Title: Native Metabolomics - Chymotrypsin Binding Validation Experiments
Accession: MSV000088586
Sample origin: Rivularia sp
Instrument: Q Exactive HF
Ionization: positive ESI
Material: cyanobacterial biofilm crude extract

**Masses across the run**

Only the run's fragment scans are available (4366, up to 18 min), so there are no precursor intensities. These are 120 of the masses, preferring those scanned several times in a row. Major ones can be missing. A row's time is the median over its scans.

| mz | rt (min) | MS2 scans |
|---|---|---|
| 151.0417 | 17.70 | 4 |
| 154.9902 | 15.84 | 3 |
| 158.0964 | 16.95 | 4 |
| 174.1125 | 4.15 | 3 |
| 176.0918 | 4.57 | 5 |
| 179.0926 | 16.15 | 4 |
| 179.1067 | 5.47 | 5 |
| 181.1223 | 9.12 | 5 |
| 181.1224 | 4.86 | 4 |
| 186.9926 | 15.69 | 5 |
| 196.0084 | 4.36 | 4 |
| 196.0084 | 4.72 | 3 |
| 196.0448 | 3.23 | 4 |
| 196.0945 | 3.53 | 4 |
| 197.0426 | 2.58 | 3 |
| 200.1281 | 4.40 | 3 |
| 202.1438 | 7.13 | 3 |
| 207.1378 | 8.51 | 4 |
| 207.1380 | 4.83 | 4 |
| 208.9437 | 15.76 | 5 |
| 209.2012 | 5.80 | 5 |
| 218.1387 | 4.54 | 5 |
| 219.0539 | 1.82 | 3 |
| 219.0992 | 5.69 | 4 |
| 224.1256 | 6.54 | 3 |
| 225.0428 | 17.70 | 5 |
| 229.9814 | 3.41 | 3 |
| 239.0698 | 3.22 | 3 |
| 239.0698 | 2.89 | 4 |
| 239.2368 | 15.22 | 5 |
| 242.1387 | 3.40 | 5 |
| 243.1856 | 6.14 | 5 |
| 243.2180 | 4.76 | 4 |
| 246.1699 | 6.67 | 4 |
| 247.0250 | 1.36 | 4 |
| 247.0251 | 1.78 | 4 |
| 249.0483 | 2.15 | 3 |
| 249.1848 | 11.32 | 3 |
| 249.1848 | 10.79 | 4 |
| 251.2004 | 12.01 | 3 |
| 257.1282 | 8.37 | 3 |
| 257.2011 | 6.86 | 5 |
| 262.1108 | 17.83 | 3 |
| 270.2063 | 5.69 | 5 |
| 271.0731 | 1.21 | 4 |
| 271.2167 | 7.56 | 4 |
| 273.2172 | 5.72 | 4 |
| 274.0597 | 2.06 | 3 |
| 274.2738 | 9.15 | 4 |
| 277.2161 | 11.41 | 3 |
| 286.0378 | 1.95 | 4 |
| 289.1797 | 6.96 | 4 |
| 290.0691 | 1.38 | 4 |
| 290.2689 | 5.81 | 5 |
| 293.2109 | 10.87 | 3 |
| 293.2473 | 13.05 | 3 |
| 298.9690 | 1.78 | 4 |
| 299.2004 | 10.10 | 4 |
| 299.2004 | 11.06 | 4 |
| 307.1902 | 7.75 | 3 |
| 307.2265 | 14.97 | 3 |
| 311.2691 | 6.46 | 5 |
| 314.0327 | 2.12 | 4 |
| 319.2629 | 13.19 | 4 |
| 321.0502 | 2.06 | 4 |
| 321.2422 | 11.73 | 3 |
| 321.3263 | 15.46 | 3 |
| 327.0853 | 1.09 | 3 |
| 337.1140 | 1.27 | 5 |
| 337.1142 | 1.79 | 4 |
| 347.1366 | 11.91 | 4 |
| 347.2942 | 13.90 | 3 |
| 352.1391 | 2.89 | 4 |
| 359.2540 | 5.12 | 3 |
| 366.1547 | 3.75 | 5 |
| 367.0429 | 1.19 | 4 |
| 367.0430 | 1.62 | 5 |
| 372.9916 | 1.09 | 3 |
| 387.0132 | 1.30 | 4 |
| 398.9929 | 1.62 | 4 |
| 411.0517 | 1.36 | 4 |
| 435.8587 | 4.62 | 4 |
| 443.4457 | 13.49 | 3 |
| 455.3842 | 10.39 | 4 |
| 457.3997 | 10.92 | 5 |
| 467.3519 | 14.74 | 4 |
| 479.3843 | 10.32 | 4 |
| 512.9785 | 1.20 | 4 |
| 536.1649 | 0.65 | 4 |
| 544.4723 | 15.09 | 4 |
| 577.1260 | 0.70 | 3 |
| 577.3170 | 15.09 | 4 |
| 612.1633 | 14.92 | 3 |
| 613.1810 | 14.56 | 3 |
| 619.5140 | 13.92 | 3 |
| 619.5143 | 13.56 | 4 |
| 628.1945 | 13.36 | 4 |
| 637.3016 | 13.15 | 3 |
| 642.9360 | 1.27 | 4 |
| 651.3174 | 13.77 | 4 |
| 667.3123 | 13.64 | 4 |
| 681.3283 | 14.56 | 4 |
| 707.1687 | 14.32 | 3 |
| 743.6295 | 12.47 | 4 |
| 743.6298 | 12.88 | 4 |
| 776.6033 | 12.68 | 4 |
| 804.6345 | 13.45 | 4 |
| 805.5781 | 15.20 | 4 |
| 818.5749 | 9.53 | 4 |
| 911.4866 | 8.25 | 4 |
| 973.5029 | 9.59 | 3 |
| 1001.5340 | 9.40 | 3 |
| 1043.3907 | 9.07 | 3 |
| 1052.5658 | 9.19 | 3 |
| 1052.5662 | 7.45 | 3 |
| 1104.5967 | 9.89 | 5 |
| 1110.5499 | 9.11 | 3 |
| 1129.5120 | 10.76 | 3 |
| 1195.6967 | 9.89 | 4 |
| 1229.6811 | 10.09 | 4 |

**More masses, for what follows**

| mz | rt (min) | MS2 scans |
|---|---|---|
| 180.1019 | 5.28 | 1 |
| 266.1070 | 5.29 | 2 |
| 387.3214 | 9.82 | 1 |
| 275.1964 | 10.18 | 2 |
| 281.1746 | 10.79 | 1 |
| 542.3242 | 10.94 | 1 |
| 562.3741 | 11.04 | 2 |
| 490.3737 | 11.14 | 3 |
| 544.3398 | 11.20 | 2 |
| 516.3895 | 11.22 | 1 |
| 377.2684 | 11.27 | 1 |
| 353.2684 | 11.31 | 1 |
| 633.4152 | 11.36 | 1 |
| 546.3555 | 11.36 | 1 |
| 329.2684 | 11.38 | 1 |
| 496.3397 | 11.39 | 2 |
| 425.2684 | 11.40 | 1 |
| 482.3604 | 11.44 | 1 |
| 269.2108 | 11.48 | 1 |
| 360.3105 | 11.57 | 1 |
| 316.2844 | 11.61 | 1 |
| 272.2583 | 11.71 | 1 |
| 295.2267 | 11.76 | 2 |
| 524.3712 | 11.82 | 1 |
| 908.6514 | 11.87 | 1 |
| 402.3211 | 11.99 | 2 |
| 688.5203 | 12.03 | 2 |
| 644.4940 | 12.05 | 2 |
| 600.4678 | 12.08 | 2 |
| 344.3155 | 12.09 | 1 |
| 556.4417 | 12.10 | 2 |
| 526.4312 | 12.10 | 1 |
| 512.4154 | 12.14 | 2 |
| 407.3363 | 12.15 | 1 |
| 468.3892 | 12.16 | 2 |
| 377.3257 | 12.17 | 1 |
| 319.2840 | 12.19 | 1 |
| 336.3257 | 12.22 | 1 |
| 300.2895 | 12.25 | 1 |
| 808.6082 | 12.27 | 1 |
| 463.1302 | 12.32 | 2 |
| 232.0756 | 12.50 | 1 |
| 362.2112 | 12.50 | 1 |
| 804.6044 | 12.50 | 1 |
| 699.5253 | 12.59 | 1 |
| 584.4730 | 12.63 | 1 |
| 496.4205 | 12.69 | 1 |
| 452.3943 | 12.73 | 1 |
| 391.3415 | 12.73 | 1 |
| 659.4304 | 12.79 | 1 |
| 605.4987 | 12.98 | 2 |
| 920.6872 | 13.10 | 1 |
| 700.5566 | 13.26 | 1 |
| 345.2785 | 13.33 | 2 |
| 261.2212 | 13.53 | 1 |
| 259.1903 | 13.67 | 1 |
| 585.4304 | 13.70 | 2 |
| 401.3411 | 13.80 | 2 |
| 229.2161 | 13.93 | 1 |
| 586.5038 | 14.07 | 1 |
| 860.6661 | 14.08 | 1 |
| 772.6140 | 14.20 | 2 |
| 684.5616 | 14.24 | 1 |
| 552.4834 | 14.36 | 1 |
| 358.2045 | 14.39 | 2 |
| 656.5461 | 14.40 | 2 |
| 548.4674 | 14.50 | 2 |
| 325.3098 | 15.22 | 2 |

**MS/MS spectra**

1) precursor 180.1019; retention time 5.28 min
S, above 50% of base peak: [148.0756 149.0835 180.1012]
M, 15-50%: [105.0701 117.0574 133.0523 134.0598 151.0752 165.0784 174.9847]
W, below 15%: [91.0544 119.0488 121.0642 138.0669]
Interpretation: Tentatively 2-amino-1-(3,4-dimethoxyphenyl)ethanol, COc1ccc(C(O)CN)cc1OC (C10H15NO3, [M+H-H2O]+). Confidence 0.67.
Annotated peaks: 180.1012 C10H14NO2+ (precursor); 165.0784 C9H11NO2+•; 151.0752 C9H11O2+; 149.0835 C9H11NO+•; 148.0756 C9H10NO+; 134.0598 C8H8NO+; 133.0523 C8H7NO+•; 121.0642 C8H9O+; 119.0488 C8H7O+; 117.0574 C8H7N+•; 105.0701 C8H9+; 91.0544 C7H7+
Structure candidates for C10H15NO3 [M+H-H2O]+, most likely first: 2-amino-1-(3,4-dimethoxyphenyl)ethanol, COc1ccc(C(O)CN)cc1OC (67%); Desglymidodrine, COc1ccc(OC)c(C(O)CN)c1 (19%); none of these (14%)

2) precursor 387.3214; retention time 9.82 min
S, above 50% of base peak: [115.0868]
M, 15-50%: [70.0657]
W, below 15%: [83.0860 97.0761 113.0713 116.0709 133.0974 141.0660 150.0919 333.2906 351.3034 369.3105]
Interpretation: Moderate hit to 3-hydroxyhexadecanoyl ornithine, CCCCCCCCCCCCCC(O)CC(=O)NC(CCCN)C(=O)O; C21H42N2O4 as [M+H]+. The formula is firmer than the structure. Branching and double-bond position are not determined by this spectrum.
Annotated peaks: 133.0974 C5H13N2O2+; 116.0709 C5H10NO2+; 115.0868 C5H11N2O+; 113.0713 C5H9N2O+; 83.0860 C6H11+; 70.0657 C4H8N+

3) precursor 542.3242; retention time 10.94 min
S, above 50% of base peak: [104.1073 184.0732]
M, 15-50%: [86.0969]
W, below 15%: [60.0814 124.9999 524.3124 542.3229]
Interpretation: Lipid: LPC 20:5 (C28H48NO7P, [M+H]+).
Annotated peaks: 542.3229 C28H49NO7P+ (precursor); 184.0732 C5H15NO4P+; 124.9999 C2H6O4P+; 104.1073 C5H14NO+; 86.0969 C5H12N+; 60.0814 C3H10N+

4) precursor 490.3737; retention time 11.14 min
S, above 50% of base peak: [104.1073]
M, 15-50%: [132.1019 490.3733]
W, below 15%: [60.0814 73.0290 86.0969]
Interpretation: [M+H]+ of C26H51NO7; probably LDGCC 16:0, CCCCCCCCCCCCCCCC(=O)OCC(O)COC(OCC[N+](C)(C)C)C(=O)[O-] or a near isomer. Confidence 0.84.
Annotated peaks: 490.3733 C26H52NO7+ (precursor); 132.1019 C6H14NO2+; 104.1073 C5H14NO+; 86.0969 C5H12N+; 60.0814 C3H10N+

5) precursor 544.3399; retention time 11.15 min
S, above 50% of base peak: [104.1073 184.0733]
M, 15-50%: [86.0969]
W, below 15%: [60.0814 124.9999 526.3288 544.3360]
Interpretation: [M+H]+ of LPC 20:4, C28H50NO7P (rule-based lipid annotation). The chain is known only by its carbons and double bonds.
Annotated peaks: 544.3360 C28H51NO7P+ (precursor); 184.0733 C5H15NO4P+; 124.9999 C2H6O4P+; 104.1073 C5H14NO+; 86.0969 C5H12N+; 60.0814 C3H10N+

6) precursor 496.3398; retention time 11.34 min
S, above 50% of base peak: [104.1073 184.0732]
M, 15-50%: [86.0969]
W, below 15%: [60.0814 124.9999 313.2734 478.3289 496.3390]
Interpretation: [M+H]+ of LPC 16:0, C24H50NO7P (rule-based lipid annotation).
Annotated peaks: 496.3390 C24H51NO7P+ (precursor); 184.0732 C5H15NO4P+; 124.9999 C2H6O4P+; 104.1073 C5H14NO+; 86.0969 C5H12N+; 60.0814 C3H10N+

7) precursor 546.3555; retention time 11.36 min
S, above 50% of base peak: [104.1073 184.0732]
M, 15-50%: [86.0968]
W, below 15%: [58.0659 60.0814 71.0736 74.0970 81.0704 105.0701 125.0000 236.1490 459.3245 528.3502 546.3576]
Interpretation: Fragments are those of a lysophosphatidylcholine. Mass fits LPC 20:3, C28H52NO7P, as [M+H]+.
Annotated peaks: 546.3576 C28H53NO7P+ (precursor); 459.3245 C25H48O5P+; 184.0732 C5H15NO4P+; 125.0000 C2H6O4P+; 105.0701 C8H9+; 104.1073 C5H14NO+; 86.0968 C5H12N+; 74.0970 C4H12N+; 60.0814 C3H10N+

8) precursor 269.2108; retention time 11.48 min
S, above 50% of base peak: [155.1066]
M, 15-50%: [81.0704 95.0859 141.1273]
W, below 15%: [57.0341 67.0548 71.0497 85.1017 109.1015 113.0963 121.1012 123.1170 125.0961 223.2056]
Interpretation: A weak lead: FA 16:2;O, C16H28O3, [M+H]+. Confidence 0.55.
Annotated peaks: 223.2056 C15H27O+; 155.1066 C9H15O2+; 141.1273 C9H17O+; 125.0961 C8H13O+; 123.1170 C9H15+; 121.1012 C9H13+; 113.0963 C7H13O+; 109.1015 C8H13+; 95.0859 C7H11+; 85.1017 C6H13+; 81.0704 C6H9+; 71.0497 C4H7O+; 67.0548 C5H7+; 57.0341 C3H5O+

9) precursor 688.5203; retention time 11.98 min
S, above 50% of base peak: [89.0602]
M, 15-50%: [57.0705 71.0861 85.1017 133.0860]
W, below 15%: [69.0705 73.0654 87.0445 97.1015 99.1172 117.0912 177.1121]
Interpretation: [M+NH4]+ of C34H70O12; a weak lead is CCCCCCCCCCCCOCCOCCOCCOCCOCCOCCOCCOCCOCCOCCOCCO or something close to it. Confidence 0.57. Likely class: Organooxygen compounds.
Annotated peaks: 177.1121 C8H17O4+; 133.0860 C6H13O3+; 117.0912 C6H13O2+; 89.0602 C4H9O2+; 87.0445 C4H7O2+; 85.1017 C6H13+; 73.0654 C4H9O+; 71.0861 C5H11+; 57.0705 C4H9+

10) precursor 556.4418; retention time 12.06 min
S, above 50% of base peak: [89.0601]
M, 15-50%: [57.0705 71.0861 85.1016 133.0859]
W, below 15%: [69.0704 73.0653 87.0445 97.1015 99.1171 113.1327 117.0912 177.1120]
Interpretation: [M+NH4]+ of C28H58O9; probably Octaethylene glycol monododecyl ether, CCCCCCCCCCCCOCCOCCOCCOCCOCCOCCOCCOCCO or a near isomer. Confidence 0.74. Likely class: Organooxygen compounds.
Annotated peaks: 177.1120 C8H17O4+; 133.0859 C6H13O3+; 117.0912 C6H13O2+; 89.0601 C4H9O2+; 87.0445 C4H7O2+; 85.1016 C6H13+; 73.0653 C4H9O+; 71.0861 C5H11+; 57.0705 C4H9+

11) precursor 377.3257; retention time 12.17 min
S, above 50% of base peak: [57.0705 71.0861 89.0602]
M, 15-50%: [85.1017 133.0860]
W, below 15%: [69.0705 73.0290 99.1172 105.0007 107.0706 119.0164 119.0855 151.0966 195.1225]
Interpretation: [M+H]+ of C21H44O5; a weak lead is 2-[2-[2-(2-tridecoxyethoxy)ethoxy]ethoxy]ethanol, CCCCCCCCCCCCCOCCOCCOCCOCCO or something close to it. Confidence 0.57. Likely class: Organooxygen compounds.
Annotated peaks: 195.1225 C8H19O5+; 151.0966 C6H15O4+; 107.0706 C4H11O3+; 99.1172 C7H15+; 85.1017 C6H13+; 73.0290 C3H5O2+; 71.0861 C5H11+; 69.0705 C5H9+; 57.0705 C4H9+

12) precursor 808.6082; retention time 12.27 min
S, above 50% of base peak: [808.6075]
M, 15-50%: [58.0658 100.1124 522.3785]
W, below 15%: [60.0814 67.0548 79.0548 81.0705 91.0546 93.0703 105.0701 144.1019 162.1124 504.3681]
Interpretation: Level 3: DGTS 40:8 | C50H81NO7 | [M+H]+.
Annotated peaks: 808.6075 C50H82NO7+ (precursor); 162.1124 C7H16NO3+; 144.1019 C7H14NO2+; 105.0701 C8H9+; 100.1124 C6H14N+; 93.0703 C7H9+; 91.0546 C7H7+; 81.0705 C6H9+; 79.0548 C6H7+; 67.0548 C5H7+; 58.0658 C3H8N+

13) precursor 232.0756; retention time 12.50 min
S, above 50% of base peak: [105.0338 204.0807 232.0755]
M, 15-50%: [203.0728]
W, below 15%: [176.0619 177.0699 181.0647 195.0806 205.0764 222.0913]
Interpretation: [M+H-H2O]+ of C16H11NO2, probably 2-Cyano-3,3-diphenylacrylic acid, N#CC(C(=O)O)=C(c1ccccc1)c1ccccc1. Confidence 0.80. Likely class: Benzene and substituted derivatives.
Annotated peaks: 232.0755 C16H10NO+ (precursor); 204.0807 C15H10N+; 203.0728 C15H9N+•; 177.0699 C14H9+; 105.0338 C7H5O+
Structure candidates for C16H11NO2 [M+H-H2O]+, most likely first: 2-Cyano-3,3-diphenylacrylic acid, N#CC(C(=O)O)=C(c1ccccc1)c1ccccc1 (80%); none of these (20%)

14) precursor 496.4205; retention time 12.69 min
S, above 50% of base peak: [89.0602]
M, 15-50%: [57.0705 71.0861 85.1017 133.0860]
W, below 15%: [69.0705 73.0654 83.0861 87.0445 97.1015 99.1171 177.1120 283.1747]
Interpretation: [M+NH4]+ of C26H54O7; a weak lead is 3,6,9,12,15,18-Hexaoxadotriacontan-1-ol, CCCCCCCCCCCCCCOCCOCCOCCOCCOCCOCCO or something close to it. Confidence 0.58. Likely class: Organooxygen compounds.
Annotated peaks: 85.1017 C6H13+; 73.0654 C4H9O+; 71.0861 C5H11+; 57.0705 C4H9+

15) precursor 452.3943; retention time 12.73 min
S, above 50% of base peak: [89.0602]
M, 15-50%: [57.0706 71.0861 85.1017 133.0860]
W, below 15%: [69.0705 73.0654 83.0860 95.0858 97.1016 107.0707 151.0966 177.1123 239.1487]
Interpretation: [M+NH4]+ of C24H50O6; a weak lead is CCCCCCCCCCCCCCOCCOCCOCCOCCOCCO or something close to it. Confidence 0.54. Likely class: Organooxygen compounds.
Annotated peaks: 239.1487 C10H23O6+; 97.1016 C7H13+; 85.1017 C6H13+; 83.0860 C6H11+; 73.0654 C4H9O+; 71.0861 C5H11+; 69.0705 C5H9+; 57.0706 C4H9+

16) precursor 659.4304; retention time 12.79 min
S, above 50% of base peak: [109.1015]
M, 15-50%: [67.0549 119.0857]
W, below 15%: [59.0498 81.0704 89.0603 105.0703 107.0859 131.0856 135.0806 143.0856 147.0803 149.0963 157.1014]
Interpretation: Fucoxanthin, C42H58O6, [M+H]+, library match (level 2). SMILES CC(=O)OC1CC(C)(C)C(=C=CC(C)=CC=CC(C)=CC=CC=C(C)C=CC=C(C)C(=O)CC23OC2(C)CC(O)CC3(C)C)C(C)(O)C1. (Lipids and lipid-like molecules > Prenol lipids).
Annotated peaks: 157.1014 C12H13+; 149.0963 C10H13O+; 147.0803 C10H11O+; 143.0856 C11H11+; 135.0806 C9H11O+; 131.0856 C10H11+; 119.0857 C9H11+; 109.1015 C8H13+; 107.0859 C8H11+; 105.0703 C8H9+; 81.0704 C6H9+; 67.0549 C5H7+

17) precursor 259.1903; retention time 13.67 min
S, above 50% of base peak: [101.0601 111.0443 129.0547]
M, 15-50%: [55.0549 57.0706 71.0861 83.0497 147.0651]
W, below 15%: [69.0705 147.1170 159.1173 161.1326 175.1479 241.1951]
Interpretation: [M+H]+ of C14H26O4; probably Mono(2-ethylhexyl) adipate, CCCCC(CC)COC(=O)CCCCC(=O)O or a near isomer. Confidence 0.81. Likely class: Fatty Acyls.
Annotated peaks: 175.1479 C13H19+; 161.1326 C12H17+; 159.1173 C12H15+; 147.1170 C11H15+; 147.0651 C6H11O4+; 129.0547 C6H9O3+; 111.0443 C6H7O2+; 101.0601 C5H9O2+; 83.0497 C5H7O+; 71.0861 C5H11+; 69.0705 C5H9+; 57.0706 C4H9+; 55.0549 C4H7+
Structure candidates for C14H26O4 [M+H]+, most likely first: Mono(2-ethylhexyl) adipate, CCCCC(CC)COC(=O)CCCCC(=O)O (40%); Diisobutyl adipate, CC(C)COC(=O)CCCCC(=O)OCC(C)C (4%); none of these (56%)

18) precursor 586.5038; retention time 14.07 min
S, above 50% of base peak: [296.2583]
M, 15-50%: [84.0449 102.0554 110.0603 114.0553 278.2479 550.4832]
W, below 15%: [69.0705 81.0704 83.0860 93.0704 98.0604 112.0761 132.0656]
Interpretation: A weak lead: Cer 34:1;O5, C34H67NO6, [M+H]+. Confidence 0.78.
Annotated peaks: 550.4832 C34H64NO4+; 296.2583 C18H34NO2+; 278.2479 C18H32NO+; 132.0656 C5H10NO3+; 114.0553 C5H8NO2+; 112.0761 C6H10NO+; 110.0603 C6H8NO+; 102.0554 C4H8NO2+; 98.0604 C5H8NO+; 93.0704 C7H9+; 84.0449 C4H6NO+; 83.0860 C6H11+; 81.0704 C6H9+; 69.0705 C5H9+

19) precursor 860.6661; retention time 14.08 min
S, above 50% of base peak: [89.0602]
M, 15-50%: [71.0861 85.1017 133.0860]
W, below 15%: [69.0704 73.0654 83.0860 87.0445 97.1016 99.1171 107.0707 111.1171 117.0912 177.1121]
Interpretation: [M+NH4]+ of C44H90O14; a weak lead is CCCCCCCCCCCCCCCCCCOCCOCCOCCOCCOCCOCCOCCOCCOCCOCCOCCOCCOCCO or something close to it. Confidence 0.51.
Annotated peaks: 177.1121 C8H17O4+; 133.0860 C6H13O3+; 117.0912 C6H13O2+; 97.1016 C7H13+; 89.0602 C4H9O2+; 87.0445 C4H7O2+; 85.1017 C6H13+; 83.0860 C6H11+; 73.0654 C4H9O+; 71.0861 C5H11+

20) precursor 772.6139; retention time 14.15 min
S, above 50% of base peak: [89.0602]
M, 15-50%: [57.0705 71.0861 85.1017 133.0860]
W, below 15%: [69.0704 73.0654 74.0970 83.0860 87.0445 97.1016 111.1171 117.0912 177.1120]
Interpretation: [M+NH4]+ of C40H82O12; a weak lead is CCCCCCCCCCCCCCCCCCOCCOCCOCCOCCOCCOCCOCCOCCOCCOCCOCCO or something close to it. Confidence 0.59. Likely class: Organooxygen compounds.
Annotated peaks: 177.1120 C8H17O4+; 133.0860 C6H13O3+; 117.0912 C6H13O2+; 97.1016 C7H13+; 89.0602 C4H9O2+; 87.0445 C4H7O2+; 85.1017 C6H13+; 83.0860 C6H11+; 73.0654 C4H9O+; 71.0861 C5H11+; 69.0704 C5H9+; 57.0705 C4H9+

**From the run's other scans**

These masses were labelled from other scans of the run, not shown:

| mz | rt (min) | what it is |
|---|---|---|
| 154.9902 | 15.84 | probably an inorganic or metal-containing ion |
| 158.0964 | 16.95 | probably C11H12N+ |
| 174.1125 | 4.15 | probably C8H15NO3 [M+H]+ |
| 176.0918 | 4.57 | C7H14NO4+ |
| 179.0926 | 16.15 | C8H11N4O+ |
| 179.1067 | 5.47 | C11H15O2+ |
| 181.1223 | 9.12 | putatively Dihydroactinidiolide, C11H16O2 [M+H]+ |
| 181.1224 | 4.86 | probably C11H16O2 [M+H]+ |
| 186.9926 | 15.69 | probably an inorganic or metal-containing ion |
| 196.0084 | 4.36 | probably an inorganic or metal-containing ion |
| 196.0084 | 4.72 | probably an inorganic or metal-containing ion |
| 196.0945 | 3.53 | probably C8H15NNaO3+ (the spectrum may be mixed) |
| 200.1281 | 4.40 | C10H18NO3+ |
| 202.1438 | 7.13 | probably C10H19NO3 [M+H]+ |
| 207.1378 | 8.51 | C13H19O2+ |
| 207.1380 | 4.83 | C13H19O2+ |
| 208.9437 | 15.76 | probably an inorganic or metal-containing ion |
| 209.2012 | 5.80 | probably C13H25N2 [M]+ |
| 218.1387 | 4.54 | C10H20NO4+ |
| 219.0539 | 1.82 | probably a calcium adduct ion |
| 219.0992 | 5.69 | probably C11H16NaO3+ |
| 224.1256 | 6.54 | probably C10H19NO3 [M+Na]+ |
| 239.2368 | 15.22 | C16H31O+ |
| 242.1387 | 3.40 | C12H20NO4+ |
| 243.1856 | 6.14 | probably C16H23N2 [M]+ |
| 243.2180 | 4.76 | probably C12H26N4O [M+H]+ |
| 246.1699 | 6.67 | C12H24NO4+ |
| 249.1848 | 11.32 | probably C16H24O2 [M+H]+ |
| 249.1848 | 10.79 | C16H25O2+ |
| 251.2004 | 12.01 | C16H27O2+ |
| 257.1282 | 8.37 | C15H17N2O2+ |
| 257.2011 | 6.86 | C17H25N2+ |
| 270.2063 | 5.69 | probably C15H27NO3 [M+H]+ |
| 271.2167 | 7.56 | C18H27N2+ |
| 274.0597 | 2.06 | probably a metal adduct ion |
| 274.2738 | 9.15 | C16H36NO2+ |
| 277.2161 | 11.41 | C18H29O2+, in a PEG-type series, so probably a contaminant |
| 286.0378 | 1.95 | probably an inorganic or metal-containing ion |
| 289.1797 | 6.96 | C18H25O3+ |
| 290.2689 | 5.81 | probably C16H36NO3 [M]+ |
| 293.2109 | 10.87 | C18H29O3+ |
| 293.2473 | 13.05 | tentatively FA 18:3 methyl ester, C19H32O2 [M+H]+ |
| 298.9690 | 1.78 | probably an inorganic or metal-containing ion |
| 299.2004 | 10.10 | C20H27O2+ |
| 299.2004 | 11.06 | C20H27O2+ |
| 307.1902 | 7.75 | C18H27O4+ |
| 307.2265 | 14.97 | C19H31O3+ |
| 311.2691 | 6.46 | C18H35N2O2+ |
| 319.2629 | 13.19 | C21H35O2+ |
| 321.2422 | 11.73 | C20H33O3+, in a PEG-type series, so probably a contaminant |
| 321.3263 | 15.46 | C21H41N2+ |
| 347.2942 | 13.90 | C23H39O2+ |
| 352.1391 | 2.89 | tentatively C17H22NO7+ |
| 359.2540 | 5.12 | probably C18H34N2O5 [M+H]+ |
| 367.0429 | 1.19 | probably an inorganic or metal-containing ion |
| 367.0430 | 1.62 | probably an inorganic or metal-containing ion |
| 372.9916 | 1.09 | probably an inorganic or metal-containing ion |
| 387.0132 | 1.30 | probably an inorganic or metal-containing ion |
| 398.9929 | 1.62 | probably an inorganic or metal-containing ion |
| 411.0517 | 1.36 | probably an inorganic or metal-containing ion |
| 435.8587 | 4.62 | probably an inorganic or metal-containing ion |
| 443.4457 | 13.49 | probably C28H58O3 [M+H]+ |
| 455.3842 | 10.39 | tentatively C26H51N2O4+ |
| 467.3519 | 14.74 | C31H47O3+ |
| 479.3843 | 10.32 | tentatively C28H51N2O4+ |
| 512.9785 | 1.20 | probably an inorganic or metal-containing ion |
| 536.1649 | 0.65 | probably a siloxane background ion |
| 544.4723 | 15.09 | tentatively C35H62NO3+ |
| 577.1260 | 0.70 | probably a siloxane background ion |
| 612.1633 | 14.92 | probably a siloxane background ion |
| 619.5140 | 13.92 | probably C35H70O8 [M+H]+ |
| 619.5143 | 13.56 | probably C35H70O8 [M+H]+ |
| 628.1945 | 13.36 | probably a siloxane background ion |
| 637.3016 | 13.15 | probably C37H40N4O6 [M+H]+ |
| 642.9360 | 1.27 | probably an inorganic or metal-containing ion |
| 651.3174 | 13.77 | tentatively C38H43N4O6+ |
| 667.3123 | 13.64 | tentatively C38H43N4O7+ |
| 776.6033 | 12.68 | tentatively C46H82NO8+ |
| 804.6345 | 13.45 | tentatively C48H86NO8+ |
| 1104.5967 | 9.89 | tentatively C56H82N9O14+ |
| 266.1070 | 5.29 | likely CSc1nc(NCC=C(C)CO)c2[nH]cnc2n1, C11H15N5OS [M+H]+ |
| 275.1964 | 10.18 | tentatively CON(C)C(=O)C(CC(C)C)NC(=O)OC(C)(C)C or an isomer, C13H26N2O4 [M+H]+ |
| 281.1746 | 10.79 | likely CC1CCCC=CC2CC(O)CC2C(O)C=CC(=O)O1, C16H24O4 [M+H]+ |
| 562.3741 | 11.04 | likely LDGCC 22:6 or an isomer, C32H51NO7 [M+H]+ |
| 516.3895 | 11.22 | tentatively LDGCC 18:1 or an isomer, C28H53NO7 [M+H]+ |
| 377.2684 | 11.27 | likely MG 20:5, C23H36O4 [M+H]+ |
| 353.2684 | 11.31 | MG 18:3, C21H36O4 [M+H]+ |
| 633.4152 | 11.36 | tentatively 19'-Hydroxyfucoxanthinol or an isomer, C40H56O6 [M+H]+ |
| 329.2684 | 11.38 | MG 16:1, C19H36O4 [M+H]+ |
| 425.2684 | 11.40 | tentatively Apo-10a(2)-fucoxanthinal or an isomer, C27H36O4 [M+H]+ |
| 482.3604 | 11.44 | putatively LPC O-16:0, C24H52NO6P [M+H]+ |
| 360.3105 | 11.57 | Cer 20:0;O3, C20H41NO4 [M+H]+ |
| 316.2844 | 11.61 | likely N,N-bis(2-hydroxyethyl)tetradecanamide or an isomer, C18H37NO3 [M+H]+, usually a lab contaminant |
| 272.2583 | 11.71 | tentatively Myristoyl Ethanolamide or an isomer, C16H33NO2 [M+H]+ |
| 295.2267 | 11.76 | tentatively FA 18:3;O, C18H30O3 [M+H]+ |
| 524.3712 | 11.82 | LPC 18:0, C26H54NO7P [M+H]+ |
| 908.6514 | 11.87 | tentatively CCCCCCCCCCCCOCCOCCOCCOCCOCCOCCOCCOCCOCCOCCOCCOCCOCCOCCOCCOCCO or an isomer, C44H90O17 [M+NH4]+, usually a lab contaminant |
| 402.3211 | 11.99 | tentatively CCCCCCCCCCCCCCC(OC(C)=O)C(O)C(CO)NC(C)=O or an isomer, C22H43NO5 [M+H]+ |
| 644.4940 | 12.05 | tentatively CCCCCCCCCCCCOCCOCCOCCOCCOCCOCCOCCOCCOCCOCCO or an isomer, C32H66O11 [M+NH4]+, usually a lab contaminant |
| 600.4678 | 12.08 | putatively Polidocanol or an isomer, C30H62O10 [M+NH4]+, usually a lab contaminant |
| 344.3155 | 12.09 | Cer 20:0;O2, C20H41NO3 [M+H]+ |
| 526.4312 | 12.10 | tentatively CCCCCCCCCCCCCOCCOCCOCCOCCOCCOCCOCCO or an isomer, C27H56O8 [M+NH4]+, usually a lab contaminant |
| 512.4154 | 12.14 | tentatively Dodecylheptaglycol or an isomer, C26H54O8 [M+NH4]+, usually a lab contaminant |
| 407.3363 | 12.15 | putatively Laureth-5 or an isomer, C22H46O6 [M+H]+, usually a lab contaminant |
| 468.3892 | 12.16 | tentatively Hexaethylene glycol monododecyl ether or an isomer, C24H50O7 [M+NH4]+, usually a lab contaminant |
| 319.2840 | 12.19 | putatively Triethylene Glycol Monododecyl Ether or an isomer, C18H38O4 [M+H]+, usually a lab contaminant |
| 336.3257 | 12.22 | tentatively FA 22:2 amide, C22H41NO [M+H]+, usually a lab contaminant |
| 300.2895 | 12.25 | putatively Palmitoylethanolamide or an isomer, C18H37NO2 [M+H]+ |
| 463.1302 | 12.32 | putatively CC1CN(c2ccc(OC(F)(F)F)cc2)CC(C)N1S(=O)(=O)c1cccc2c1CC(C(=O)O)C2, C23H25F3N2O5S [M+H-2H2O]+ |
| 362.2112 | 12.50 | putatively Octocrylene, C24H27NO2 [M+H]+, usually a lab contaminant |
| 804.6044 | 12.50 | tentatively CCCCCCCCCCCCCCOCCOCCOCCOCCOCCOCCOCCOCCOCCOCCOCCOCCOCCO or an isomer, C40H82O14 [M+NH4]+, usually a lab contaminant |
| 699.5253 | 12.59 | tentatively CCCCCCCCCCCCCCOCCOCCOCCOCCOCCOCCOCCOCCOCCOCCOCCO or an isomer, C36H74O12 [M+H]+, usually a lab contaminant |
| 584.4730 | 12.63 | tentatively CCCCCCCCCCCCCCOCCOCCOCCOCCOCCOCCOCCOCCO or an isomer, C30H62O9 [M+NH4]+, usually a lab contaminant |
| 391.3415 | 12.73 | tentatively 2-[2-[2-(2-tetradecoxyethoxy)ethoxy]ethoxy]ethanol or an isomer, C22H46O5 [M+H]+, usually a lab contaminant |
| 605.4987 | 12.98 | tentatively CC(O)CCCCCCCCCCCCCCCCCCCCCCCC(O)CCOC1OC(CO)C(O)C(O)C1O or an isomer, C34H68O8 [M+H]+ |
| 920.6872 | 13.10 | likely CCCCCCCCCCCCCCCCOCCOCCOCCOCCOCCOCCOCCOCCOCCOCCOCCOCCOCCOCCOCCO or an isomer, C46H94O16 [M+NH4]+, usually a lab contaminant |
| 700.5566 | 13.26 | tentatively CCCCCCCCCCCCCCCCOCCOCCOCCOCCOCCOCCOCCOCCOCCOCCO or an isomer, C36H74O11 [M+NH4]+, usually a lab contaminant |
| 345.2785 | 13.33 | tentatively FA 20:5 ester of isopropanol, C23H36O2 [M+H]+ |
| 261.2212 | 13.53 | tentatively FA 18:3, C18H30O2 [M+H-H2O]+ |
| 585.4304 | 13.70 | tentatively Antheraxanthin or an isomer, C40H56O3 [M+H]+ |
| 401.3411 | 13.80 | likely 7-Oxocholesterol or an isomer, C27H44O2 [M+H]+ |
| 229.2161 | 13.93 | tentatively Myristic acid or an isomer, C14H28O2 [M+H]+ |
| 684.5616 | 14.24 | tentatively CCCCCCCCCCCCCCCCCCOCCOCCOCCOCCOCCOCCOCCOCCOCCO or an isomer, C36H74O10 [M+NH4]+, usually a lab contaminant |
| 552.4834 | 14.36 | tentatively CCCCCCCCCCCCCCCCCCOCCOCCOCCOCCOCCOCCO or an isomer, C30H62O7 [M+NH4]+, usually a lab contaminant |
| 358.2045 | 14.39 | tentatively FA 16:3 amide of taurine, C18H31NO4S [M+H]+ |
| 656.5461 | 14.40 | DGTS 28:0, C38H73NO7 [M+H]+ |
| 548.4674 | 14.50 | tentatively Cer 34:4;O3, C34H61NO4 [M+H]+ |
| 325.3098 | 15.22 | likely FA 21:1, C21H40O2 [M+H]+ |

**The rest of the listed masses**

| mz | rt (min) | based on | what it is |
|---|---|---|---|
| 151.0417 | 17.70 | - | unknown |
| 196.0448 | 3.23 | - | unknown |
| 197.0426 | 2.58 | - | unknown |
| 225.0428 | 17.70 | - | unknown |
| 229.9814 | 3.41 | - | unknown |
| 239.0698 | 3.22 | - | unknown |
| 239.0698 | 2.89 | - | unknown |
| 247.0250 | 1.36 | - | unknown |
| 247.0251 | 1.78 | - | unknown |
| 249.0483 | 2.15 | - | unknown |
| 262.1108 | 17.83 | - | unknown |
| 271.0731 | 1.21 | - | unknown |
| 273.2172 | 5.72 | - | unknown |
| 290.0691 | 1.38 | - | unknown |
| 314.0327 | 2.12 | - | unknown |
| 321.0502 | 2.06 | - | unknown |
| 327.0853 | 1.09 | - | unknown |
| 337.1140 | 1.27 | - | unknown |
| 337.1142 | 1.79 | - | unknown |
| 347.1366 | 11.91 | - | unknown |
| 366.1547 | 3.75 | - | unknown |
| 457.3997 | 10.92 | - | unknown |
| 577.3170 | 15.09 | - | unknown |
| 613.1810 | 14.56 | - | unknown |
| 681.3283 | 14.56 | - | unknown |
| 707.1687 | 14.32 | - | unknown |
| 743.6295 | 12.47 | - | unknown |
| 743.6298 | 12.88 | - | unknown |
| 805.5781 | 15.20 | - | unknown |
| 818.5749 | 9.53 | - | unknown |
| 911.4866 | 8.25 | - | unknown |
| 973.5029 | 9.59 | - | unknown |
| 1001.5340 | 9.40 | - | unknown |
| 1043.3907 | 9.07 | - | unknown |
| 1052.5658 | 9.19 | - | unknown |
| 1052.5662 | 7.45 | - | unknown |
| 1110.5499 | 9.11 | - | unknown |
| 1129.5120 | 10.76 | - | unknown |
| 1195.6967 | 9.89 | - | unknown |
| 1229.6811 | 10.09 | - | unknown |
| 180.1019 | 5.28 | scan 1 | tentatively 2-amino-1-(3,4-dimethoxyphenyl)ethanol, C10H15NO3 [M+H-H2O]+ |
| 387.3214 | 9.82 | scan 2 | tentatively 3-hydroxyhexadecanoyl ornithine or an isomer, C21H42N2O4 [M+H]+ |
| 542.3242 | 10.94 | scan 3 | LPC 20:5, C28H48NO7P [M+H]+ |
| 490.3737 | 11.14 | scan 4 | likely LDGCC 16:0 or an isomer, C26H51NO7 [M+H]+ |
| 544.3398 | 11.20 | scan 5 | LPC 20:4, C28H50NO7P [M+H]+ |
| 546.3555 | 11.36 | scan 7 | LPC 20:3, C28H52NO7P [M+H]+ |
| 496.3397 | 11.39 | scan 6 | LPC 16:0, C24H50NO7P [M+H]+ |
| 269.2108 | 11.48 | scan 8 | tentatively FA 16:2;O, C16H28O3 [M+H]+ |
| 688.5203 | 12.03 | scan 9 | tentatively CCCCCCCCCCCCOCCOCCOCCOCCOCCOCCOCCOCCOCCOCCOCCO or an isomer, C34H70O12 [M+NH4]+, usually a lab contaminant |
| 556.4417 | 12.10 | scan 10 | likely Octaethylene glycol monododecyl ether or an isomer, C28H58O9 [M+NH4]+, usually a lab contaminant |
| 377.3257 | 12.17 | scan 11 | tentatively 2-[2-[2-(2-tridecoxyethoxy)ethoxy]ethoxy]ethanol or an isomer, C21H44O5 [M+H]+, usually a lab contaminant |
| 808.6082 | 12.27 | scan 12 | DGTS 40:8, C50H81NO7 [M+H]+ |
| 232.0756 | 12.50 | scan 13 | likely 2-Cyano-3,3-diphenylacrylic acid, C16H11NO2 [M+H-H2O]+ |
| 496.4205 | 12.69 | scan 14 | tentatively 3,6,9,12,15,18-Hexaoxadotriacontan-1-ol or an isomer, C26H54O7 [M+NH4]+, usually a lab contaminant |
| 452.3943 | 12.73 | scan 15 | tentatively CCCCCCCCCCCCCCOCCOCCOCCOCCOCCO or an isomer, C24H50O6 [M+NH4]+, usually a lab contaminant |
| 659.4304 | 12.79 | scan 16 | putatively Fucoxanthin, C42H58O6 [M+H]+ |
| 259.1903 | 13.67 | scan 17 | likely Mono(2-ethylhexyl) adipate or an isomer, C14H26O4 [M+H]+, usually a lab contaminant |
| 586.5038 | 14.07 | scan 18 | tentatively Cer 34:1;O5, C34H67NO6 [M+H]+ |
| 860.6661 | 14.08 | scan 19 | tentatively CCCCCCCCCCCCCCCCCCOCCOCCOCCOCCOCCOCCOCCOCCOCCOCCOCCOCCOCCO or an isomer, C44H90O14 [M+NH4]+, usually a lab contaminant |
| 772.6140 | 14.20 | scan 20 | tentatively CCCCCCCCCCCCCCCCCCOCCOCCOCCOCCOCCOCCOCCOCCOCCOCCOCCO or an isomer, C40H82O12 [M+NH4]+, usually a lab contaminant |

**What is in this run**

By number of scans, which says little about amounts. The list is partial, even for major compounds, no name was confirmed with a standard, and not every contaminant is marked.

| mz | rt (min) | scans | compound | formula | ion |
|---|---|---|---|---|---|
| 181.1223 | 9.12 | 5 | putatively Dihydroactinidiolide | C11H16O2 | [M+H]+ |
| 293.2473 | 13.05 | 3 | tentatively FA 18:3 methyl ester | C19H32O2 | [M+H]+ |
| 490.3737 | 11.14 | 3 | likely LDGCC 16:0 or an isomer | C26H51NO7 | [M+H]+ |
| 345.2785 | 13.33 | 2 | tentatively FA 20:5 ester of isopropanol | C23H36O2 | [M+H]+ |
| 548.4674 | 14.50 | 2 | tentatively Cer 34:4;O3 | C34H61NO4 | [M+H]+ |
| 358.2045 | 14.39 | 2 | tentatively FA 16:3 amide of taurine | C18H31NO4S | [M+H]+ |
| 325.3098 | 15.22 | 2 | likely FA 21:1 | C21H40O2 | [M+H]+ |
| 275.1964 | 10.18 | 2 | tentatively CON(C)C(=O)C(CC(C)C)NC(=O)OC(C)(C)C or an isomer | C13H26N2O4 | [M+H]+ |
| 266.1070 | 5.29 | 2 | likely CSc1nc(NCC=C(C)CO)c2[nH]cnc2n1 | C11H15N5OS | [M+H]+ |
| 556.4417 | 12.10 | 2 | likely Octaethylene glycol monododecyl ether or an isomer, usually a lab contaminant | C28H58O9 | [M+NH4]+ |
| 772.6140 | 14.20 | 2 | tentatively CCCCCCCCCCCCCCCCCCOCCOCCOCCOCCOCCOCCOCCOCCOCCOCCOCCO or an isomer, usually a lab contaminant | C40H82O12 | [M+NH4]+ |
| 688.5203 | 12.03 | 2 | tentatively CCCCCCCCCCCCOCCOCCOCCOCCOCCOCCOCCOCCOCCOCCOCCO or an isomer, usually a lab contaminant | C34H70O12 | [M+NH4]+ |
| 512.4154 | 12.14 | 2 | tentatively Dodecylheptaglycol or an isomer, usually a lab contaminant | C26H54O8 | [M+NH4]+ |
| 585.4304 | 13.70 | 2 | tentatively Antheraxanthin or an isomer | C40H56O3 | [M+H]+ |
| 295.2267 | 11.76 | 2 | tentatively FA 18:3;O | C18H30O3 | [M+H]+ |
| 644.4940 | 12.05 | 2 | tentatively CCCCCCCCCCCCOCCOCCOCCOCCOCCOCCOCCOCCOCCOCCO or an isomer, usually a lab contaminant | C32H66O11 | [M+NH4]+ |
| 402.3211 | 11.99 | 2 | tentatively CCCCCCCCCCCCCCC(OC(C)=O)C(O)C(CO)NC(C)=O or an isomer | C22H43NO5 | [M+H]+ |
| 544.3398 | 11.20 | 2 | LPC 20:4 | C28H50NO7P | [M+H]+ |
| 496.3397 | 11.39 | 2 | LPC 16:0 | C24H50NO7P | [M+H]+ |
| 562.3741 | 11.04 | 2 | likely LDGCC 22:6 or an isomer | C32H51NO7 | [M+H]+ |
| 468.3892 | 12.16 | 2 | tentatively Hexaethylene glycol monododecyl ether or an isomer, usually a lab contaminant | C24H50O7 | [M+NH4]+ |
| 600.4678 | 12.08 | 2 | putatively Polidocanol or an isomer, usually a lab contaminant | C30H62O10 | [M+NH4]+ |
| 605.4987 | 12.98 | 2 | tentatively CC(O)CCCCCCCCCCCCCCCCCCCCCCCC(O)CCOC1OC(CO)C(O)C(O)C1O or an isomer | C34H68O8 | [M+H]+ |
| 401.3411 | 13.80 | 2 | likely 7-Oxocholesterol or an isomer | C27H44O2 | [M+H]+ |
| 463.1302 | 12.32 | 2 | putatively CC1CN(c2ccc(OC(F)(F)F)cc2)CC(C)N1S(=O)(=O)c1cccc2c1CC(C(=O)O)C2 | C23H25F3N2O5S | [M+H-2H2O]+ |
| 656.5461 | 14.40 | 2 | DGTS 28:0 | C38H73NO7 | [M+H]+ |
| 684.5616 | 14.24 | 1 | tentatively CCCCCCCCCCCCCCCCCCOCCOCCOCCOCCOCCOCCOCCOCCOCCO or an isomer, usually a lab contaminant | C36H74O10 | [M+NH4]+ |
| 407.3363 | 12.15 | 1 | putatively Laureth-5 or an isomer, usually a lab contaminant | C22H46O6 | [M+H]+ |
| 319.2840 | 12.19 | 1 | putatively Triethylene Glycol Monododecyl Ether or an isomer, usually a lab contaminant | C18H38O4 | [M+H]+ |
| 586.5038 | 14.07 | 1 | tentatively Cer 34:1;O5 | C34H67NO6 | [M+H]+ |
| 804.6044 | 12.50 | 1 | tentatively CCCCCCCCCCCCCCOCCOCCOCCOCCOCCOCCOCCOCCOCCOCCOCCOCCOCCO or an isomer, usually a lab contaminant | C40H82O14 | [M+NH4]+ |
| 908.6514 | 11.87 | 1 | tentatively CCCCCCCCCCCCOCCOCCOCCOCCOCCOCCOCCOCCOCCOCCOCCOCCOCCOCCOCCOCCO or an isomer, usually a lab contaminant | C44H90O17 | [M+NH4]+ |
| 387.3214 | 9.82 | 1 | tentatively 3-hydroxyhexadecanoyl ornithine or an isomer | C21H42N2O4 | [M+H]+ |
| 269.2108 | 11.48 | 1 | tentatively FA 16:2;O | C16H28O3 | [M+H]+ |
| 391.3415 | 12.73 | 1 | tentatively 2-[2-[2-(2-tetradecoxyethoxy)ethoxy]ethoxy]ethanol or an isomer, usually a lab contaminant | C22H46O5 | [M+H]+ |
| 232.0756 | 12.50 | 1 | likely 2-Cyano-3,3-diphenylacrylic acid | C16H11NO2 | [M+H-H2O]+ |
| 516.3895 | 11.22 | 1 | tentatively LDGCC 18:1 or an isomer | C28H53NO7 | [M+H]+ |
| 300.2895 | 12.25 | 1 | putatively Palmitoylethanolamide or an isomer | C18H37NO2 | [M+H]+ |
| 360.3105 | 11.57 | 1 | Cer 20:0;O3 | C20H41NO4 | [M+H]+ |
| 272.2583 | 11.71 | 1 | tentatively Myristoyl Ethanolamide or an isomer | C16H33NO2 | [M+H]+ |
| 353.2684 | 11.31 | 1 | MG 18:3 | C21H36O4 | [M+H]+ |
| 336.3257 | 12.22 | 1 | tentatively FA 22:2 amide, usually a lab contaminant | C22H41NO | [M+H]+ |
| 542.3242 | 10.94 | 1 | LPC 20:5 | C28H48NO7P | [M+H]+ |
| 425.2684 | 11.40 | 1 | tentatively Apo-10a(2)-fucoxanthinal or an isomer | C27H36O4 | [M+H]+ |
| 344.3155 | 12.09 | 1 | Cer 20:0;O2 | C20H41NO3 | [M+H]+ |
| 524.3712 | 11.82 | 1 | LPC 18:0 | C26H54NO7P | [M+H]+ |
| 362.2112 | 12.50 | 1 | putatively Octocrylene, usually a lab contaminant | C24H27NO2 | [M+H]+ |
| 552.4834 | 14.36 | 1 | tentatively CCCCCCCCCCCCCCCCCCOCCOCCOCCOCCOCCOCCO or an isomer, usually a lab contaminant | C30H62O7 | [M+NH4]+ |
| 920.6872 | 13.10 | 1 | likely CCCCCCCCCCCCCCCCOCCOCCOCCOCCOCCOCCOCCOCCOCCOCCOCCOCCOCCOCCOCCO or an isomer, usually a lab contaminant | C46H94O16 | [M+NH4]+ |
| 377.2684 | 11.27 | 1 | likely MG 20:5 | C23H36O4 | [M+H]+ |
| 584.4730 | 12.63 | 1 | tentatively CCCCCCCCCCCCCCOCCOCCOCCOCCOCCOCCOCCOCCO or an isomer, usually a lab contaminant | C30H62O9 | [M+NH4]+ |
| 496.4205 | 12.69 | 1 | tentatively 3,6,9,12,15,18-Hexaoxadotriacontan-1-ol or an isomer, usually a lab contaminant | C26H54O7 | [M+NH4]+ |
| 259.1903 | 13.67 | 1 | likely Mono(2-ethylhexyl) adipate or an isomer, usually a lab contaminant | C14H26O4 | [M+H]+ |
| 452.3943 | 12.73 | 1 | tentatively CCCCCCCCCCCCCCOCCOCCOCCOCCOCCO or an isomer, usually a lab contaminant | C24H50O6 | [M+NH4]+ |
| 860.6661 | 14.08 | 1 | tentatively CCCCCCCCCCCCCCCCCCOCCOCCOCCOCCOCCOCCOCCOCCOCCOCCOCCOCCOCCO or an isomer, usually a lab contaminant | C44H90O14 | [M+NH4]+ |
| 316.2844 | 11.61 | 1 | likely N,N-bis(2-hydroxyethyl)tetradecanamide or an isomer, usually a lab contaminant | C18H37NO3 | [M+H]+ |
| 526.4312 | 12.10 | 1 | tentatively CCCCCCCCCCCCCOCCOCCOCCOCCOCCOCCOCCO or an isomer, usually a lab contaminant | C27H56O8 | [M+NH4]+ |
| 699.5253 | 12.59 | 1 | tentatively CCCCCCCCCCCCCCOCCOCCOCCOCCOCCOCCOCCOCCOCCOCCOCCO or an isomer, usually a lab contaminant | C36H74O12 | [M+H]+ |
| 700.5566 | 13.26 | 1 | tentatively CCCCCCCCCCCCCCCCOCCOCCOCCOCCOCCOCCOCCOCCOCCOCCO or an isomer, usually a lab contaminant | C36H74O11 | [M+NH4]+ |
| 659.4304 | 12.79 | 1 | putatively Fucoxanthin | C42H58O6 | [M+H]+ |
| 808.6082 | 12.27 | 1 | DGTS 40:8 | C50H81NO7 | [M+H]+ |
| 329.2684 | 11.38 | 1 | MG 16:1 | C19H36O4 | [M+H]+ |
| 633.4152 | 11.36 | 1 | tentatively 19'-Hydroxyfucoxanthinol or an isomer | C40H56O6 | [M+H]+ |
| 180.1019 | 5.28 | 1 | tentatively 2-amino-1-(3,4-dimethoxyphenyl)ethanol | C10H15NO3 | [M+H-H2O]+ |
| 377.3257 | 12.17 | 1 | tentatively 2-[2-[2-(2-tridecoxyethoxy)ethoxy]ethoxy]ethanol or an isomer, usually a lab contaminant | C21H44O5 | [M+H]+ |
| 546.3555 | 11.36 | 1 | LPC 20:3 | C28H52NO7P | [M+H]+ |
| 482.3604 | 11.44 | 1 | putatively LPC O-16:0 | C24H52NO6P | [M+H]+ |
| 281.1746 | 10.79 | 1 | likely CC1CCCC=CC2CC(O)CC2C(O)C=CC(=O)O1 | C16H24O4 | [M+H]+ |
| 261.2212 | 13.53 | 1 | tentatively FA 18:3 | C18H30O2 | [M+H-H2O]+ |
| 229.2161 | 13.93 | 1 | tentatively Myristic acid or an isomer | C14H28O2 | [M+H]+ |